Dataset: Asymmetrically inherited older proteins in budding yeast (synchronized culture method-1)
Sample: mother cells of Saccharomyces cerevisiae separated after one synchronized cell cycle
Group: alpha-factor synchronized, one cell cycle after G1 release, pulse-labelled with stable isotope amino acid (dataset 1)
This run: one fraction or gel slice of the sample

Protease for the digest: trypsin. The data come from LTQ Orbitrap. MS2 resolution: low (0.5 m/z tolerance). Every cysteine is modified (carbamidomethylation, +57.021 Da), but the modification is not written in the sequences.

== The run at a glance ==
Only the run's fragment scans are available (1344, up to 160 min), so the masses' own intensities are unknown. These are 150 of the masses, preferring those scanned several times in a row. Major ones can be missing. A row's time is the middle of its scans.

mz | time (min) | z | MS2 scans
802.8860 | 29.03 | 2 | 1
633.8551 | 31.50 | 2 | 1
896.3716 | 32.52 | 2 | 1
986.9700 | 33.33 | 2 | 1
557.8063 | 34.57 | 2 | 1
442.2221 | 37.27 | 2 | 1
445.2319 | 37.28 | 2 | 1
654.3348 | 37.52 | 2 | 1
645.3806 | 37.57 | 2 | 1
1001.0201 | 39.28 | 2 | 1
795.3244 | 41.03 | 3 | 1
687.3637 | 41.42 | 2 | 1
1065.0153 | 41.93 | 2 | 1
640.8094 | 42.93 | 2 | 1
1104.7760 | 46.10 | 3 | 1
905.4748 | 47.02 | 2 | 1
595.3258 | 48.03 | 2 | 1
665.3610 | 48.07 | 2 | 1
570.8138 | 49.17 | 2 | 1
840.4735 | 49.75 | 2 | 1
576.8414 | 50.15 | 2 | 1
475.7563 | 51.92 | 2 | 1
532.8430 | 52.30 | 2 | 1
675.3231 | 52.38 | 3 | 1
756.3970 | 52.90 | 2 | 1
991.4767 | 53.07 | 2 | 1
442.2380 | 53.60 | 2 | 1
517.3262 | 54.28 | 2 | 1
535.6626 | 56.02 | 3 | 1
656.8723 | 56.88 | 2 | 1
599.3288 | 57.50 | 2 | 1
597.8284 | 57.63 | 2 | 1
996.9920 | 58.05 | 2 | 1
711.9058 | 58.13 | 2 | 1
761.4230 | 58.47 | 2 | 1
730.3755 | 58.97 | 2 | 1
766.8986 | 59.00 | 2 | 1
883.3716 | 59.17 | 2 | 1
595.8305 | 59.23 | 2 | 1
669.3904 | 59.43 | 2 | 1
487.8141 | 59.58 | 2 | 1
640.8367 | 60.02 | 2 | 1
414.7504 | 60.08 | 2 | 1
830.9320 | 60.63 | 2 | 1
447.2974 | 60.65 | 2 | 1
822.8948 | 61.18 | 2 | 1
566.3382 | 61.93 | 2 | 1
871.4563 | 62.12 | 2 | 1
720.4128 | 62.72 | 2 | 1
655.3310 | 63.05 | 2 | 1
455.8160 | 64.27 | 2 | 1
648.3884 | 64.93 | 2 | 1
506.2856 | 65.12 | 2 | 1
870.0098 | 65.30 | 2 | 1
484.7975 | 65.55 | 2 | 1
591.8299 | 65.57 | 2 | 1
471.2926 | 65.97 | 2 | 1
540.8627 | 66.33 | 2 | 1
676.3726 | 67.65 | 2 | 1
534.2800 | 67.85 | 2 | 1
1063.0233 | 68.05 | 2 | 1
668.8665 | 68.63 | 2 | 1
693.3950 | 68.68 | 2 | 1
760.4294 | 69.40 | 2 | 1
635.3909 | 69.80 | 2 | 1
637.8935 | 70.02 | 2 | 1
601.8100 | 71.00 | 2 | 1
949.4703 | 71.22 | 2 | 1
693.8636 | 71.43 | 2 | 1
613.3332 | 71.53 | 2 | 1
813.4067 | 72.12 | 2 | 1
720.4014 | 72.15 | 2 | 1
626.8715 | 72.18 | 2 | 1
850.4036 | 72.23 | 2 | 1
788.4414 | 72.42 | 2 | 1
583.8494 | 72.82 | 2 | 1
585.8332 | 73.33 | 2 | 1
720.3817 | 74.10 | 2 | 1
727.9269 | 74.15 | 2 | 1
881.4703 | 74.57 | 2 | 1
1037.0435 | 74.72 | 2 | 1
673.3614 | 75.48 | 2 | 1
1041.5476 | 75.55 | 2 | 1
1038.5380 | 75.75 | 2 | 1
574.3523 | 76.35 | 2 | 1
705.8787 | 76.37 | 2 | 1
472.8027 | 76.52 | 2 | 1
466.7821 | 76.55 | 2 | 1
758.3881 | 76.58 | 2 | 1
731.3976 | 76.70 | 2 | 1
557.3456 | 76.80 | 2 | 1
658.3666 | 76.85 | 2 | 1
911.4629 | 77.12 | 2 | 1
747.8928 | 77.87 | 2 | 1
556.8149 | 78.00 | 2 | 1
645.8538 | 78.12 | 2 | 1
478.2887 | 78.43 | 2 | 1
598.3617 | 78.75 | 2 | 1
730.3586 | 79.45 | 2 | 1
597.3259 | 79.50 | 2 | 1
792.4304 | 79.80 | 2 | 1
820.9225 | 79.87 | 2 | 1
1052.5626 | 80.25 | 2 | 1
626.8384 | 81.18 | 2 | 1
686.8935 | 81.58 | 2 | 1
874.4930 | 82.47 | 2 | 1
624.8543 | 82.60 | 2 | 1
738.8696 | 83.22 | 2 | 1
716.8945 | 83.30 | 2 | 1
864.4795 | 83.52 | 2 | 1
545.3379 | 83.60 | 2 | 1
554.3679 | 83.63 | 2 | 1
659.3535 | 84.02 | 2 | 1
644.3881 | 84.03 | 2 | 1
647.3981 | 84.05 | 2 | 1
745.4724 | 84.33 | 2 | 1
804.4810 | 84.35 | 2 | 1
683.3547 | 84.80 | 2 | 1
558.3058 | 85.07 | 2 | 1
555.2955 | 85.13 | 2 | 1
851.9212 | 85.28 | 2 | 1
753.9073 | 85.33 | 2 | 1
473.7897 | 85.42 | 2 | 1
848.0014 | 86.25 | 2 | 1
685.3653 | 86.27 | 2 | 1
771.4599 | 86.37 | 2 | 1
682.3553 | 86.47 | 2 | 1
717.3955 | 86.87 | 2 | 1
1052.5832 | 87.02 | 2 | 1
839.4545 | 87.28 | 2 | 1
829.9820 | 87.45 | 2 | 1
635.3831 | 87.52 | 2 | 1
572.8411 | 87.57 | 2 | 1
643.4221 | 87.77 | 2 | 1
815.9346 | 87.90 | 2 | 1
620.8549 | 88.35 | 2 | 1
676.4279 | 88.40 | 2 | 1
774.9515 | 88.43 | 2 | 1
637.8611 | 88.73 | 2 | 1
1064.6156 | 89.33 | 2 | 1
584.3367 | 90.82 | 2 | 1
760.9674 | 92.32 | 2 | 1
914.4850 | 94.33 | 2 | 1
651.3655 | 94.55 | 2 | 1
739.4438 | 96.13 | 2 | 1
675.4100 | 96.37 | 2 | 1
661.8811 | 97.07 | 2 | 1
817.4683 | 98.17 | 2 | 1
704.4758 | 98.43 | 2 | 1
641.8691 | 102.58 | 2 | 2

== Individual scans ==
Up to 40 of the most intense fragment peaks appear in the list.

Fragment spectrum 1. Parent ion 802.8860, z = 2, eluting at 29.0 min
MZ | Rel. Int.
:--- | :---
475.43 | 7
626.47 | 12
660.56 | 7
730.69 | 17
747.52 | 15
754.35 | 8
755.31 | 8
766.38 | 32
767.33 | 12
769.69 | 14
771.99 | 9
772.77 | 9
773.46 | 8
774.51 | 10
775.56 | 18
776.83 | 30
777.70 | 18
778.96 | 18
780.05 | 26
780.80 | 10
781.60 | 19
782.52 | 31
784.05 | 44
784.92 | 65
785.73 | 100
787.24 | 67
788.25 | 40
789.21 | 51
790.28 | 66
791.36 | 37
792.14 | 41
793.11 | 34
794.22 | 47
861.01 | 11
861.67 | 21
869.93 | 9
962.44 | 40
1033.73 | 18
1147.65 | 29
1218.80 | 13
Fragment ions: 475.43 (y4) | 626.47 (b7-NH3) | 660.56 (y6) | 747.52 (y7) | 774.51 (y15++) | 794.22 (precursor-H2O++) | 861.67 (y8) | 962.44 (y9) | 1033.73 (y10) | 1147.65 (y11) | 1218.80 (y12)
Peptide matches:
- GNNTANATNSANTVQK [99%]
Protein: Suppressor protein STM1 (STM1, P39015)

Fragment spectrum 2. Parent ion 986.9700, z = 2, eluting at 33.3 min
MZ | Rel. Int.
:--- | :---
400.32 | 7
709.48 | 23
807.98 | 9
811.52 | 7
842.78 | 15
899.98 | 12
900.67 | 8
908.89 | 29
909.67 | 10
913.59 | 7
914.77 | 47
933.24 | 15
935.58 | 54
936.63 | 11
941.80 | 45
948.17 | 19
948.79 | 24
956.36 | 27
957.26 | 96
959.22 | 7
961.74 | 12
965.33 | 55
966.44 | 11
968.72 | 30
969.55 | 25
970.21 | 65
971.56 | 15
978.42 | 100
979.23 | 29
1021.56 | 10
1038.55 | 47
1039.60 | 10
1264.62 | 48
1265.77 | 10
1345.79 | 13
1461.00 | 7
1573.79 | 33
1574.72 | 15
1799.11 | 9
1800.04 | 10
Fragment ions: 400.32 (y3) | 709.48 (b6) | 807.98 (y13++) | 811.52 (y6) | 899.98 (b15++) | 935.58 (b8) | 936.63 (b8 iso1) | 978.42 (precursor-H2O++) | 1021.56 (y8-NH3) | 1038.55 (y8) | 1039.60 (y8 iso1) | 1264.62 (y10) | 1265.77 (y10 iso1) | 1573.79 (b13) | 1574.72 (b13 iso1)
Peptide matches:
- WATHGRPEQVNCHPQR [90%]
Protein: Glutamine--fructose-6-phosphate aminotransferase [isomerizing] (GFA1, P14742)

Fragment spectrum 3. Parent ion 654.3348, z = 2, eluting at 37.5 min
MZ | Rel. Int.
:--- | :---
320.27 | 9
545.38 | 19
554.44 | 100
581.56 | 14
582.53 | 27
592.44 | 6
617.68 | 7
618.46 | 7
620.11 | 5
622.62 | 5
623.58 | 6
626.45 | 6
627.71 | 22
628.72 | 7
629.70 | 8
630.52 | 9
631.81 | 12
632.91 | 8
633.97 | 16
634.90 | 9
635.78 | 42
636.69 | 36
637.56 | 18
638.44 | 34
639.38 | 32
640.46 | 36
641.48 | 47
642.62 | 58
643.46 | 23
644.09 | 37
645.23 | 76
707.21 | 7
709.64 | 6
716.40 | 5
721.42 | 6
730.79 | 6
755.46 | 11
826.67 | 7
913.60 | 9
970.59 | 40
Fragment ions: 320.27 (b3-H2O) | 545.38 (y11-H2O++) | 554.44 (y11++) | 581.56 (b12++) | 592.44 (y6) | 645.23 (precursor-H2O++) | 716.40 (b7) | 755.46 (y7) | 826.67 (y8) | 913.60 (y9) | 970.59 (y10)
Peptide matches:
- SLHGSAYASVTSK [99%]
Protein: Transposon Ty2-C Gag-Pol polyprotein (TY2B-C, P25384) (or a close relative)

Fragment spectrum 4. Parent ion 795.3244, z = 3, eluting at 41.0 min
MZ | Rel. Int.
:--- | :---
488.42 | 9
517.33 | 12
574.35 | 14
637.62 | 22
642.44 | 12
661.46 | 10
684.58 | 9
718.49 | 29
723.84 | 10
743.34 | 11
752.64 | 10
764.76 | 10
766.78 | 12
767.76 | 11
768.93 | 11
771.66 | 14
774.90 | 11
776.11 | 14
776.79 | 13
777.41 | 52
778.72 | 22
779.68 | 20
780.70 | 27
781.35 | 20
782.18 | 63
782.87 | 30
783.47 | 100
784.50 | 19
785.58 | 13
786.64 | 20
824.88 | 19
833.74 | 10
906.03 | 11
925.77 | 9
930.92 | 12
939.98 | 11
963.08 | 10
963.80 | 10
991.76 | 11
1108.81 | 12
Fragment ions: 517.33 (y7) | 574.35 (y8) | 642.44 (y17++) | 661.46 (y9) | 718.49 (y10) | 723.84 (y18++) | 752.64 (b20++) | 906.03 (b23++) | 939.98 (y24++) | 963.08 (b25++) | 991.76 (b26++)
Peptide matches:
- GGGGGGYGSGGSSYGSGGGSYGSGGGGGGGR [90%]
Protein: Keratin, type II cytoskeletal 1 (KRT1, P04264, Homo sapiens) (or a close relative), a common contaminant

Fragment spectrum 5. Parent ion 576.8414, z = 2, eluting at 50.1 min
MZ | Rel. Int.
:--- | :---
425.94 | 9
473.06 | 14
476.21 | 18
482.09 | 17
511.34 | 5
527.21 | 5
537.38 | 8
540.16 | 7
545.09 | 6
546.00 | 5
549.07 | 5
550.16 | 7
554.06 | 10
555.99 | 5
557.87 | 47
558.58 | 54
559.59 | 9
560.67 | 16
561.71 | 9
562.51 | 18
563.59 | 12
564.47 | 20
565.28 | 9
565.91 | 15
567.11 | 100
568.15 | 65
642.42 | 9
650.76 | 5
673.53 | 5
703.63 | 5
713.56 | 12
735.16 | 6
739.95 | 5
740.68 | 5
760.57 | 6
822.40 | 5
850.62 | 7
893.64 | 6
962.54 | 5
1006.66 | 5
Fragment ions: 425.94 (y8++) | 476.21 (y9++) | 511.34 (b5) | 642.42 (y6) | 713.56 (y7) | 822.40 (b8) | 850.62 (y8) | 893.64 (b9) | 1006.66 (b10)
Peptide matches:
- SNTHAVLVALK [99%]
Protein: Proteasome subunit alpha type-6 (PRE5, P40302)

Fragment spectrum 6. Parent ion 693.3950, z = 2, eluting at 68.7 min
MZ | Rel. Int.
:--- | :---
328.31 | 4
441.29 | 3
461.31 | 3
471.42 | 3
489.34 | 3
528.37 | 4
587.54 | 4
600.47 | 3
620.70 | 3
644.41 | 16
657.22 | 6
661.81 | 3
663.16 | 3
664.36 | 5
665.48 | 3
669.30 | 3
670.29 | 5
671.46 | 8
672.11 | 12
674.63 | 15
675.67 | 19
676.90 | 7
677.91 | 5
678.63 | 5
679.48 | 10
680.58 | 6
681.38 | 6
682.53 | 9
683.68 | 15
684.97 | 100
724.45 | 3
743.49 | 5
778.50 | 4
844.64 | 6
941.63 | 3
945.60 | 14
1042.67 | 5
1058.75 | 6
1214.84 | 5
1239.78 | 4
Fragment ions: 328.31 (b3) | 441.29 (b4) | 587.54 (y6) | 644.41 (y7) | 724.45 (b7-H2O) | 743.49 (y8) | 844.64 (y9) | 945.60 (y10) | 1058.75 (y11) | 1239.78 (b13)
Peptide matches:
- MPVITTVGGAQAIK [99%]
Protein: KH domain-containing protein YLL032C (YLL032C, Q07834)

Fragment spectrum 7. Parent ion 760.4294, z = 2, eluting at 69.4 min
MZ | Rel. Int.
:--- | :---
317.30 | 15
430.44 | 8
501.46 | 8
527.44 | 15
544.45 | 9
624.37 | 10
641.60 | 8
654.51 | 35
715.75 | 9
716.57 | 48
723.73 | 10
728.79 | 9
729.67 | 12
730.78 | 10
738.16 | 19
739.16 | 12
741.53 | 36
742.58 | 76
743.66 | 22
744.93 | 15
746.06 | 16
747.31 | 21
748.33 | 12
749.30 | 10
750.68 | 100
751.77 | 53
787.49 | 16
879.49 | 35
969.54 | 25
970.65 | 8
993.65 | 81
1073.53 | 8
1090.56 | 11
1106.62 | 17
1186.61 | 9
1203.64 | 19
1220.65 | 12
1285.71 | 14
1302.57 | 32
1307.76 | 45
Fragment ions: 317.30 (y3) | 430.44 (y4) | 501.46 (y5) | 527.44 (b5) | 624.37 (b6-NH3) | 641.60 (b6) | 654.51 (y12++) | 716.57 (y7) | 787.49 (b7-NH3) | 879.49 (y8) | 993.65 (y9) | 1073.53 (b10-NH3) | 1090.56 (b10) | 1106.62 (y10) | 1186.61 (b11-NH3) | 1203.64 (b11) | 1220.65 (y11) | 1285.71 (b12-NH3) | 1302.57 (b12) | 1307.76 (y12)
Peptide matches:
- IVSNLNYSQALVAK [99%]
Protein: Myosin-2 (MYO2, P19524)

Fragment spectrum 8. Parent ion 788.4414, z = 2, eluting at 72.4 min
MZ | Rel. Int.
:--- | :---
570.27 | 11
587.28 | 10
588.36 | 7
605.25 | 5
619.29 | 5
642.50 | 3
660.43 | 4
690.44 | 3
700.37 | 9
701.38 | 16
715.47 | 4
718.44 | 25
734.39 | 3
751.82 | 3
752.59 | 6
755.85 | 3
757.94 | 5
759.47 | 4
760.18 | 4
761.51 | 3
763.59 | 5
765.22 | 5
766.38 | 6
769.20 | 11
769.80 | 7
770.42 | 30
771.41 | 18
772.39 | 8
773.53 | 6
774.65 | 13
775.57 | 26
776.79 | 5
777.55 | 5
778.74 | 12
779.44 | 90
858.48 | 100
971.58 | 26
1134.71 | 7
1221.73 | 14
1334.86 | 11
Fragment ions: 587.28 (b5-H2O) | 605.25 (b5) | 619.29 (y6) | 700.37 (b6-H2O) | 701.38 (b6-NH3) | 718.44 (b6) | 761.51 (y8) | 779.44 (precursor-H2O++) | 858.48 (y9) | 971.58 (y10) | 1134.71 (y11) | 1221.73 (y12) | 1334.86 (y13)
Peptide matches:
- QIISYLPAATATQAK [99%]
Protein: Elongator complex protein 5 (IKI1, P38874)

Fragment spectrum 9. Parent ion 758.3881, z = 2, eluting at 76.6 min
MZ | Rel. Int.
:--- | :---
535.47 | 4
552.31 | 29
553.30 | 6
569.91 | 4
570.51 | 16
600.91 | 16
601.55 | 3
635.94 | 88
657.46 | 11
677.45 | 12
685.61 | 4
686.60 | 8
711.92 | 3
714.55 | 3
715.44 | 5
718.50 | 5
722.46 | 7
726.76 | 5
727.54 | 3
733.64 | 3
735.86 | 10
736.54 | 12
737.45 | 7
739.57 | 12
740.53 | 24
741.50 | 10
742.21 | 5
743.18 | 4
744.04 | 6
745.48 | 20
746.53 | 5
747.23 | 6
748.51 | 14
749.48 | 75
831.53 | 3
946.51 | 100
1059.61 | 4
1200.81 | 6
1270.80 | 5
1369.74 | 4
Fragment ions: 552.31 (b6-H2O) | 570.51 (b6) | 635.94 (y11++) | 677.45 (y12-H2O++) | 686.60 (y12++) | 718.50 (y6-H2O) | 736.54 (y6) | 737.45 (y6 iso1) | 749.48 (precursor-H2O++) | 831.53 (y7-H2O) | 946.51 (y8) | 1059.61 (y9) | 1270.80 (y11) | 1369.74 (b13)
Peptide matches:
- SGTPNIPIGCIVCK [99%]
Protein: N-alpha-acetyltransferase 30 (MAK3, Q03503)

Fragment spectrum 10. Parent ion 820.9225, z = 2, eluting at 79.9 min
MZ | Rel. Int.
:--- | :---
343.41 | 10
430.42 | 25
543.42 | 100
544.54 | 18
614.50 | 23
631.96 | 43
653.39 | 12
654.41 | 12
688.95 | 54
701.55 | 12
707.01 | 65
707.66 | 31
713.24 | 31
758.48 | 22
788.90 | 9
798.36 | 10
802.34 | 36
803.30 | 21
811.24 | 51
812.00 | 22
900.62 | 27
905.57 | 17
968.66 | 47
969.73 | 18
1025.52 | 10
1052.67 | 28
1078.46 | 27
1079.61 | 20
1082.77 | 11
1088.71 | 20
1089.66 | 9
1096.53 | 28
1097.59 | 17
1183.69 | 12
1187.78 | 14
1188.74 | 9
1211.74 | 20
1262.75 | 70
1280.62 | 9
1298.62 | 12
Fragment ions: 343.41 (y3) | 430.42 (y4) | 543.42 (y5) | 544.54 (y5 iso1) | 631.96 (y11++) | 688.95 (y12++) | 758.48 (y7) | 905.57 (y8) | 1052.67 (y9) | 1183.69 (a10) | 1211.74 (b10) | 1262.75 (y11) | 1280.62 (b11-H2O) | 1298.62 (b11)
Peptide matches:
- YTNPLFM[Oxidation]QSISPVK [99%]
Protein: SRP-independent targeting protein 3 (PHO88, P38264)

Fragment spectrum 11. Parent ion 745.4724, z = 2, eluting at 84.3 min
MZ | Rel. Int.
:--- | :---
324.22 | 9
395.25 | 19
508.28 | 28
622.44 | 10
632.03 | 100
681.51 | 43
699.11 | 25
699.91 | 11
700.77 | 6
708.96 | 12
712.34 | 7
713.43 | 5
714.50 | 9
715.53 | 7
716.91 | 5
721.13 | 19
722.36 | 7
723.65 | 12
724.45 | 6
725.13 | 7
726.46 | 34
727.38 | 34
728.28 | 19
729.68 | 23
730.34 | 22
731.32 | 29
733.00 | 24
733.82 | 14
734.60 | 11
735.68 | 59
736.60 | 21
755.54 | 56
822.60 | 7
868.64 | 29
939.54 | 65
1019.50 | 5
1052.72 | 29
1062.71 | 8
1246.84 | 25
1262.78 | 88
Fragment ions: 622.44 (b6) | 632.03 (y12++) | 681.51 (y13++) | 735.68 (b7) | 755.54 (y7) | 868.64 (y8) | 939.54 (y9) | 1052.72 (y10) | 1062.71 (b10) | 1246.84 (b12) | 1262.78 (y12)
Peptide matches:
- KVPLIAIPTELAPK [99%]
Protein: Protein SSD1 (SSD1, P24276)

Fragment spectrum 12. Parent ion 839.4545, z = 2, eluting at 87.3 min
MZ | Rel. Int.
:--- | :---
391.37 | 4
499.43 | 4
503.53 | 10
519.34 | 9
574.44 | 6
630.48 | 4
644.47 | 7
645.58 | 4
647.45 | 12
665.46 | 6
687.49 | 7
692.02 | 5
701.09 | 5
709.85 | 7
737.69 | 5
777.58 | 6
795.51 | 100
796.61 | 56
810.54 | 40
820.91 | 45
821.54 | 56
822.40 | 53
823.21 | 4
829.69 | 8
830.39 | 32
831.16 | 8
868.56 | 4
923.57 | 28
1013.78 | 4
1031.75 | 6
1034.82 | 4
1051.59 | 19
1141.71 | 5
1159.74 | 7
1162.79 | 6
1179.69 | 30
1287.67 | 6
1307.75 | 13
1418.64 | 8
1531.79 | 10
Fragment ions: 391.37 (y3) | 499.43 (b5) | 519.34 (y4) | 630.48 (y5-NH3) | 647.45 (y5) | 810.54 (y6) | 830.39 (precursor-H2O++) | 868.56 (b8) | 923.57 (y7) | 1031.75 (b9) | 1051.59 (y8) | 1141.71 (b10-H2O) | 1159.74 (b10) | 1162.79 (y9-NH3) | 1179.69 (y9) | 1287.67 (b11) | 1307.75 (y10) | 1418.64 (b12) | 1531.79 (b13)
Peptide matches:
- LSGLQQQLYQQMLK [99%]
Protein: Nuclear protein STH1/NPS1 (STH1, P32597)

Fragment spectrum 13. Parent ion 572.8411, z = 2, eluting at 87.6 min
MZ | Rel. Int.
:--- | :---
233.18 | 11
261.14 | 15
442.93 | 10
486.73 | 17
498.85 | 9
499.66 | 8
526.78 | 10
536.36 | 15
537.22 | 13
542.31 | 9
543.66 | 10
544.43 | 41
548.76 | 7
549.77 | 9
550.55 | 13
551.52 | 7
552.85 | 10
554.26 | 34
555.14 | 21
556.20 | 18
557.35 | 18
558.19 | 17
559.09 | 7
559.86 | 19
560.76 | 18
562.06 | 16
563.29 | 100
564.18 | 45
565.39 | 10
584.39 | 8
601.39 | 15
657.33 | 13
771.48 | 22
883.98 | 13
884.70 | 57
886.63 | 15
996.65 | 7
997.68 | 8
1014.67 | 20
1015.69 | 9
Fragment ions: 233.18 (a2) | 261.14 (b2) | 442.93 (y8++) | 544.43 (y5) | 584.39 (b5-NH3) | 601.39 (b5) | 657.33 (y6) | 771.48 (y7) | 884.70 (y8) | 997.68 (y9)
Peptide matches:
- FILNLPNVSK [99%]
Protein: Non-SCF-type F-box protein ROY1 (ROY1, Q04847)

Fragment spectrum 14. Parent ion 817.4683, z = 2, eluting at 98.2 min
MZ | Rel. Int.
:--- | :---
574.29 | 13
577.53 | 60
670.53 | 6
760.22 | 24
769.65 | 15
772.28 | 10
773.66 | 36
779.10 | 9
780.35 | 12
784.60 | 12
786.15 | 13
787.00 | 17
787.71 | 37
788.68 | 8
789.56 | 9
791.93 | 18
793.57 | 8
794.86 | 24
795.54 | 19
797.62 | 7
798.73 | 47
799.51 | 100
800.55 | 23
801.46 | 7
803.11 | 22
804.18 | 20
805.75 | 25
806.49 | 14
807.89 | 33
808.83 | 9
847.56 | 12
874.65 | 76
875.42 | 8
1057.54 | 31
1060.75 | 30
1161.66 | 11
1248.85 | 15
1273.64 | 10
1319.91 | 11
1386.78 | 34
Fragment ions: 574.29 (b6) | 577.53 (y5) | 760.22 (b7) | 769.65 (y7-H2O) | 787.71 (y7) | 788.68 (y7 iso1) | 847.56 (b8) | 874.65 (y8) | 1057.54 (b10) | 1060.75 (y9) | 1161.66 (y10) | 1248.85 (y11) | 1319.91 (y12)
Peptide matches:
- SNIASTWSPIPLITK[Label:13C(6)] [99%]
Protein: Cell division control protein 25 (CDC25, P04821)

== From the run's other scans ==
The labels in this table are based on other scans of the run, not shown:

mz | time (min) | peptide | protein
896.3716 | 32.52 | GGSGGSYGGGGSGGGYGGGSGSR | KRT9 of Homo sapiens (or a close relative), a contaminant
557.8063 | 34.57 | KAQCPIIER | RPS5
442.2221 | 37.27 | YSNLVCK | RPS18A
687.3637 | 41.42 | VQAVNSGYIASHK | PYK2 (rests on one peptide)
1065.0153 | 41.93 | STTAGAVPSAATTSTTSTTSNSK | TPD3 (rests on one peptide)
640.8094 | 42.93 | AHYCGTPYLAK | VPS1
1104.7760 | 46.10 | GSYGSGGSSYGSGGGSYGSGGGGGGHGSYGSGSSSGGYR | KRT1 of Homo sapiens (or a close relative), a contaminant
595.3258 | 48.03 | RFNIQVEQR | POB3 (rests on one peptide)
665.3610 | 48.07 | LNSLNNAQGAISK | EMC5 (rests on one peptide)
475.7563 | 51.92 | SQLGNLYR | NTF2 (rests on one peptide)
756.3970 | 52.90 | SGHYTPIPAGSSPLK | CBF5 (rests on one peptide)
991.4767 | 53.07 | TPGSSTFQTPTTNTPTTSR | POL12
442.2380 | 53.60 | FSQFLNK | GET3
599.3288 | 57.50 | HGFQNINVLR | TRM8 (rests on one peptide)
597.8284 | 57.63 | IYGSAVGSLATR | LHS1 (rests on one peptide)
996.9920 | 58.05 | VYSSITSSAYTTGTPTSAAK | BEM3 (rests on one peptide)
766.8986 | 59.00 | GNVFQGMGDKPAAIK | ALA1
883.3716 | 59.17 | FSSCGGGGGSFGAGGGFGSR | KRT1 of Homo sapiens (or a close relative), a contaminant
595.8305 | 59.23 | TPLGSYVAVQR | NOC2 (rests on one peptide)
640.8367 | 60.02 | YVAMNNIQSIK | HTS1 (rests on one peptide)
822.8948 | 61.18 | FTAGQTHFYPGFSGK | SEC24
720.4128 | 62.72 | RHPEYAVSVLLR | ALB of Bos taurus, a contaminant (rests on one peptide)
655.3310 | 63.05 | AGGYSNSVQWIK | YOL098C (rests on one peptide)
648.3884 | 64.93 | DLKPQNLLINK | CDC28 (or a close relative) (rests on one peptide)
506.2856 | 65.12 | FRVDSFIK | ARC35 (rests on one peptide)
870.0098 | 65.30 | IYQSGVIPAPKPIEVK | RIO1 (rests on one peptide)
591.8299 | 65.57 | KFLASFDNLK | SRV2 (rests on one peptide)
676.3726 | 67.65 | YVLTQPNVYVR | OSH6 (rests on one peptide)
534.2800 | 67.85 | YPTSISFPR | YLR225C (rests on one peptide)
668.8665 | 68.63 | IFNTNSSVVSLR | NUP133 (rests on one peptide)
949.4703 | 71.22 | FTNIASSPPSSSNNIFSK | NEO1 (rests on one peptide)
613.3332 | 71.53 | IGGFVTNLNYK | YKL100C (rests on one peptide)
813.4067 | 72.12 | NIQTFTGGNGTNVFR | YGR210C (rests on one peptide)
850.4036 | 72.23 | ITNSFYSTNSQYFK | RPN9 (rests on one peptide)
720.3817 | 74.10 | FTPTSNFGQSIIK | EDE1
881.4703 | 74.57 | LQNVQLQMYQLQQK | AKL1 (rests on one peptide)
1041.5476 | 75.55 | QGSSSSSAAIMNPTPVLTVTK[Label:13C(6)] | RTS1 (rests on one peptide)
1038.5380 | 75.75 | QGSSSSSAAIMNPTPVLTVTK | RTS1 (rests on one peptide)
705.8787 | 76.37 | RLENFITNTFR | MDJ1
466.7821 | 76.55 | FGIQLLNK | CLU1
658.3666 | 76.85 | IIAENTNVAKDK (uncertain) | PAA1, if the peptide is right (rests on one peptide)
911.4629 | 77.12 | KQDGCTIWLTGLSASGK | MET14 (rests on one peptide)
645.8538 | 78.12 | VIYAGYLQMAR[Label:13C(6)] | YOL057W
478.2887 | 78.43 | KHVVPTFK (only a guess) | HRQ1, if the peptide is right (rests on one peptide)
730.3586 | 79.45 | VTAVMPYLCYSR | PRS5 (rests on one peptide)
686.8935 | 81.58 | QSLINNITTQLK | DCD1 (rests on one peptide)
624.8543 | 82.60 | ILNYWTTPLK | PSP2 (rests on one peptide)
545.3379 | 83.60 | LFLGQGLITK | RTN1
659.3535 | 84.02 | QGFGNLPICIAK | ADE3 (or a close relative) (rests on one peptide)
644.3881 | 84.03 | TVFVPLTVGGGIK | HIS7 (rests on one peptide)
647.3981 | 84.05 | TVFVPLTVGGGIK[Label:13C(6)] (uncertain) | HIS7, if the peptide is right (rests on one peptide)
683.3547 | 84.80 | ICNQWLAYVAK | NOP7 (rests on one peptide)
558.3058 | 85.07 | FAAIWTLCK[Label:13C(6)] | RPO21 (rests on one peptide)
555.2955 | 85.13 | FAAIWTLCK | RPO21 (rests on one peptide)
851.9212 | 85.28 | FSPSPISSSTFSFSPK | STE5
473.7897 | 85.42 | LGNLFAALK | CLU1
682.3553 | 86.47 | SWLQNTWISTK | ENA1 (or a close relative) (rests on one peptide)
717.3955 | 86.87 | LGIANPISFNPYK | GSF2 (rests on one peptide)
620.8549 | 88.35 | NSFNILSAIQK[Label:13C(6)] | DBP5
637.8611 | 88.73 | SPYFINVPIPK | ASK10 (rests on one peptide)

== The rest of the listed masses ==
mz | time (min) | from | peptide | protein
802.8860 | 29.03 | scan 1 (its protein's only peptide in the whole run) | GNNTANATNSANTVQK | STM1 (rests on one peptide)
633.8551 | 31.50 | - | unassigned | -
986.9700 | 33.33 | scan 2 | WATHGRPEQVNCHPQR | GFA1
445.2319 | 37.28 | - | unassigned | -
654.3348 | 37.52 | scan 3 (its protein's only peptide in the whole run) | SLHGSAYASVTSK | TY2B-C (or a close relative) (rests on one peptide)
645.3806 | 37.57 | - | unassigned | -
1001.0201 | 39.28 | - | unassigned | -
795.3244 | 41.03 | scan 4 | GGGGGGYGSGGSSYGSGGGSYGSGGGGGGGR | KRT1 of Homo sapiens (or a close relative), a contaminant
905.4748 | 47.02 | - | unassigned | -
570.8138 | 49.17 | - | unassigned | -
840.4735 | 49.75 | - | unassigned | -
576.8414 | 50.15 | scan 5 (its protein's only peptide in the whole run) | SNTHAVLVALK | PRE5 (rests on one peptide)
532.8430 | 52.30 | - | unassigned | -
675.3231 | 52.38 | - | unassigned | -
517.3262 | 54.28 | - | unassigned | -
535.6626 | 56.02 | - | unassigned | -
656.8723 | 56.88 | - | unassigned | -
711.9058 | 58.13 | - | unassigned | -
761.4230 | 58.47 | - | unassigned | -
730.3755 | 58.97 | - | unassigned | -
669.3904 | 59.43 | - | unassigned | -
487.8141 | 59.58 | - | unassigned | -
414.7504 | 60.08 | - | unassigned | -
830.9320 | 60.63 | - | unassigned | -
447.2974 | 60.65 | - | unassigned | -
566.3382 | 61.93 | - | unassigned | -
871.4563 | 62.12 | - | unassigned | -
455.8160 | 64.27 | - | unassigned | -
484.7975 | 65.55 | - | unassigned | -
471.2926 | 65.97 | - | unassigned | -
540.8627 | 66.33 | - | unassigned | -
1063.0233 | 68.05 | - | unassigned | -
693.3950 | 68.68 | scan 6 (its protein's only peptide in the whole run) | MPVITTVGGAQAIK | YLL032C (rests on one peptide)
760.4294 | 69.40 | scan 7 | IVSNLNYSQALVAK | MYO2
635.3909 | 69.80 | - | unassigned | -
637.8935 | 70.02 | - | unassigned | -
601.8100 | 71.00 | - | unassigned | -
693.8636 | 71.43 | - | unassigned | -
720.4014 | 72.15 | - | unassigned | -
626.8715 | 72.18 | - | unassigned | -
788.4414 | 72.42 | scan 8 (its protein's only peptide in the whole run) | QIISYLPAATATQAK | IKI1 (rests on one peptide)
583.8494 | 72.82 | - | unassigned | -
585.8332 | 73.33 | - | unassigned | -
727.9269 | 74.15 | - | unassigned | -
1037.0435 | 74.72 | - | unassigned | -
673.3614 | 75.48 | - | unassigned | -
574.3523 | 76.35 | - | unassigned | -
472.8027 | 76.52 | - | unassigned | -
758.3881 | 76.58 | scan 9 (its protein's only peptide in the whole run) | SGTPNIPIGCIVCK | MAK3 (rests on one peptide)
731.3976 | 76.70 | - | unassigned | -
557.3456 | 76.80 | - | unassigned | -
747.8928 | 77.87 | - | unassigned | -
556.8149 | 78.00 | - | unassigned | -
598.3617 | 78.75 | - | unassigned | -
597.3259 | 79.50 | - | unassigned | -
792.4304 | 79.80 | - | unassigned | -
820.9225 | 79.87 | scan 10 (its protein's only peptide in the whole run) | YTNPLFM[Oxidation]QSISPVK | PHO88 (rests on one peptide)
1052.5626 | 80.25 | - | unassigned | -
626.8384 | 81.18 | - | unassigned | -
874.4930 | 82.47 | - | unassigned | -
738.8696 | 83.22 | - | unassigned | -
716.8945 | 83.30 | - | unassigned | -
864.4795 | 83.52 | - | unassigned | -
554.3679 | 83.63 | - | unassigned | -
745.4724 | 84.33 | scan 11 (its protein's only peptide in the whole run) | KVPLIAIPTELAPK | SSD1 (rests on one peptide)
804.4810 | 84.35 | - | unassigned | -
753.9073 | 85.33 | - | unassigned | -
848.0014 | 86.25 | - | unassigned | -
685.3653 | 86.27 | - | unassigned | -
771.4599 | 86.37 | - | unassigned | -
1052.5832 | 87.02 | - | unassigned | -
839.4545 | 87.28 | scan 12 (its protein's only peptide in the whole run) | LSGLQQQLYQQMLK | STH1 (rests on one peptide)
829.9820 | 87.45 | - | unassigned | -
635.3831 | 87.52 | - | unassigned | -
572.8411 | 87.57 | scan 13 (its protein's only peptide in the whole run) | FILNLPNVSK | ROY1 (rests on one peptide)
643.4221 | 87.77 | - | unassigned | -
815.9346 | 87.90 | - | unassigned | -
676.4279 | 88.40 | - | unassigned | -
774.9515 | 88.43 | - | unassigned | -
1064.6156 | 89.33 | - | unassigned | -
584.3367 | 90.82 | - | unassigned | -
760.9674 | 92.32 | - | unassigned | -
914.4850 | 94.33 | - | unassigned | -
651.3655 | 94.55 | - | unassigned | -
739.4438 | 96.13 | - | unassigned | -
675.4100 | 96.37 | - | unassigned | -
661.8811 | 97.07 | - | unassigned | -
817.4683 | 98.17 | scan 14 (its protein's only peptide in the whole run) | SNIASTWSPIPLITK[Label:13C(6)] | CDC25 (rests on one peptide)
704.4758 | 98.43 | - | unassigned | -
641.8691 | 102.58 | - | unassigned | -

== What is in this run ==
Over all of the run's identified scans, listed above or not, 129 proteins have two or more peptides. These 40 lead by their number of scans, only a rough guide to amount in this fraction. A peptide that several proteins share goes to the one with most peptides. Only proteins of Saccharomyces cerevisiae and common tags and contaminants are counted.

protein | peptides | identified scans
Fructose-bisphosphate aldolase (FBA1, P14540) | 3 | 40
Large ribosomal subunit protein eL43A (RPL43A, P0CX25) | 2 | 33
Alcohol dehydrogenase 1 (ADH1, P00330) | 2 | 25
Triosephosphate isomerase (TPI1, P00942) | 2 | 14
Pyruvate kinase 1 (CDC19, P00549) | 2 | 9
Fatty acid synthase subunit alpha (FAS2, P19097) | 8 | 8
Acetyl-CoA carboxylase (ACC1, Q00955) | 7 | 7
5-methyltetrahydropteroyltriglutamate--homocysteine methyltransferase (MET6, P05694) | 7 | 7
Fatty acid synthase subunit beta (FAS1, P07149) | 6 | 7
Keratin, type II cytoskeletal 1 (KRT1, P04264, Homo sapiens), a common contaminant | 6 | 7
Vacuolar protein sorting-associated protein 1 (VPS1, P21576) | 5 | 6
Elongation factor 3A (YEF3, P16521) | 4 | 6
Glyceraldehyde-3-phosphate dehydrogenase 3 (TDH3, P00359) (or a close relative) | 2 | 6
Pentafunctional AROM polypeptide (ARO1, P08566) | 5 | 5
Large ribosomal subunit protein eL8B (RPL8B, P29453) | 5 | 5
Putative proline--tRNA ligase YHR020W (YHR020W, P38708) | 5 | 5
Isoleucine--tRNA ligase, cytoplasmic (ILS1, P09436) | 5 | 5
Glycine--tRNA ligase 1, mitochondrial (GRS1, P38088) | 4 | 5
Adenosylhomocysteinase (SAH1, P39954) | 4 | 5
Small ribosomal subunit protein uS13A (RPS18A, P0CX55) | 4 | 5
Enolase 2 (ENO2, P00925) | 2 | 5
Large ribosomal subunit protein uL4A (RPL4A, P10664) | 4 | 4
Polyadenylate-binding protein, cytoplasmic and nuclear (PAB1, P04147) | 4 | 4
Multifunctional protein URA2 (URA2, P07259) | 4 | 4
Small ribosomal subunit protein uS7 (RPS5, P26783) | 4 | 4
Magnesium-activated aldehyde dehydrogenase, cytosolic (ALD6, P54115) | 4 | 4
Protein SCP160 (SCP160, P06105) | 4 | 4
Transposon Ty1-GR1 Gag-Pol polyprotein (TY1B-GR1, Q12141) (or a close relative) | 3 | 4
Clathrin heavy chain (CHC1, P22137) | 3 | 4
DNA-directed RNA polymerase I subunit RPA135 (RPA135, P22138) | 3 | 4
Small ribosomal subunit protein uS17A (RPS11A, P0CX47) | 3 | 3
ATP-dependent RNA helicase SUB2 (SUB2, Q07478) | 3 | 3
Nuclear segregation protein BFR1 (BFR1, P38934) | 3 | 3
Acetyl-CoA acetyltransferase (ERG10, P41338) | 3 | 3
EH domain-containing and endocytosis protein 1 (EDE1, P34216) | 3 | 3
Protein transport protein SEC23 (SEC23, P15303) | 3 | 3
UTP--glucose-1-phosphate uridylyltransferase (UGP1, P32861) | 3 | 3
Non-selective voltage-gated ion channel 1 (POR1, P04840) | 3 | 3
Hexokinase-2 (HXK2, P04807) | 3 | 3
Mitochondrial phosphate carrier protein (MIR1, P23641) | 3 | 3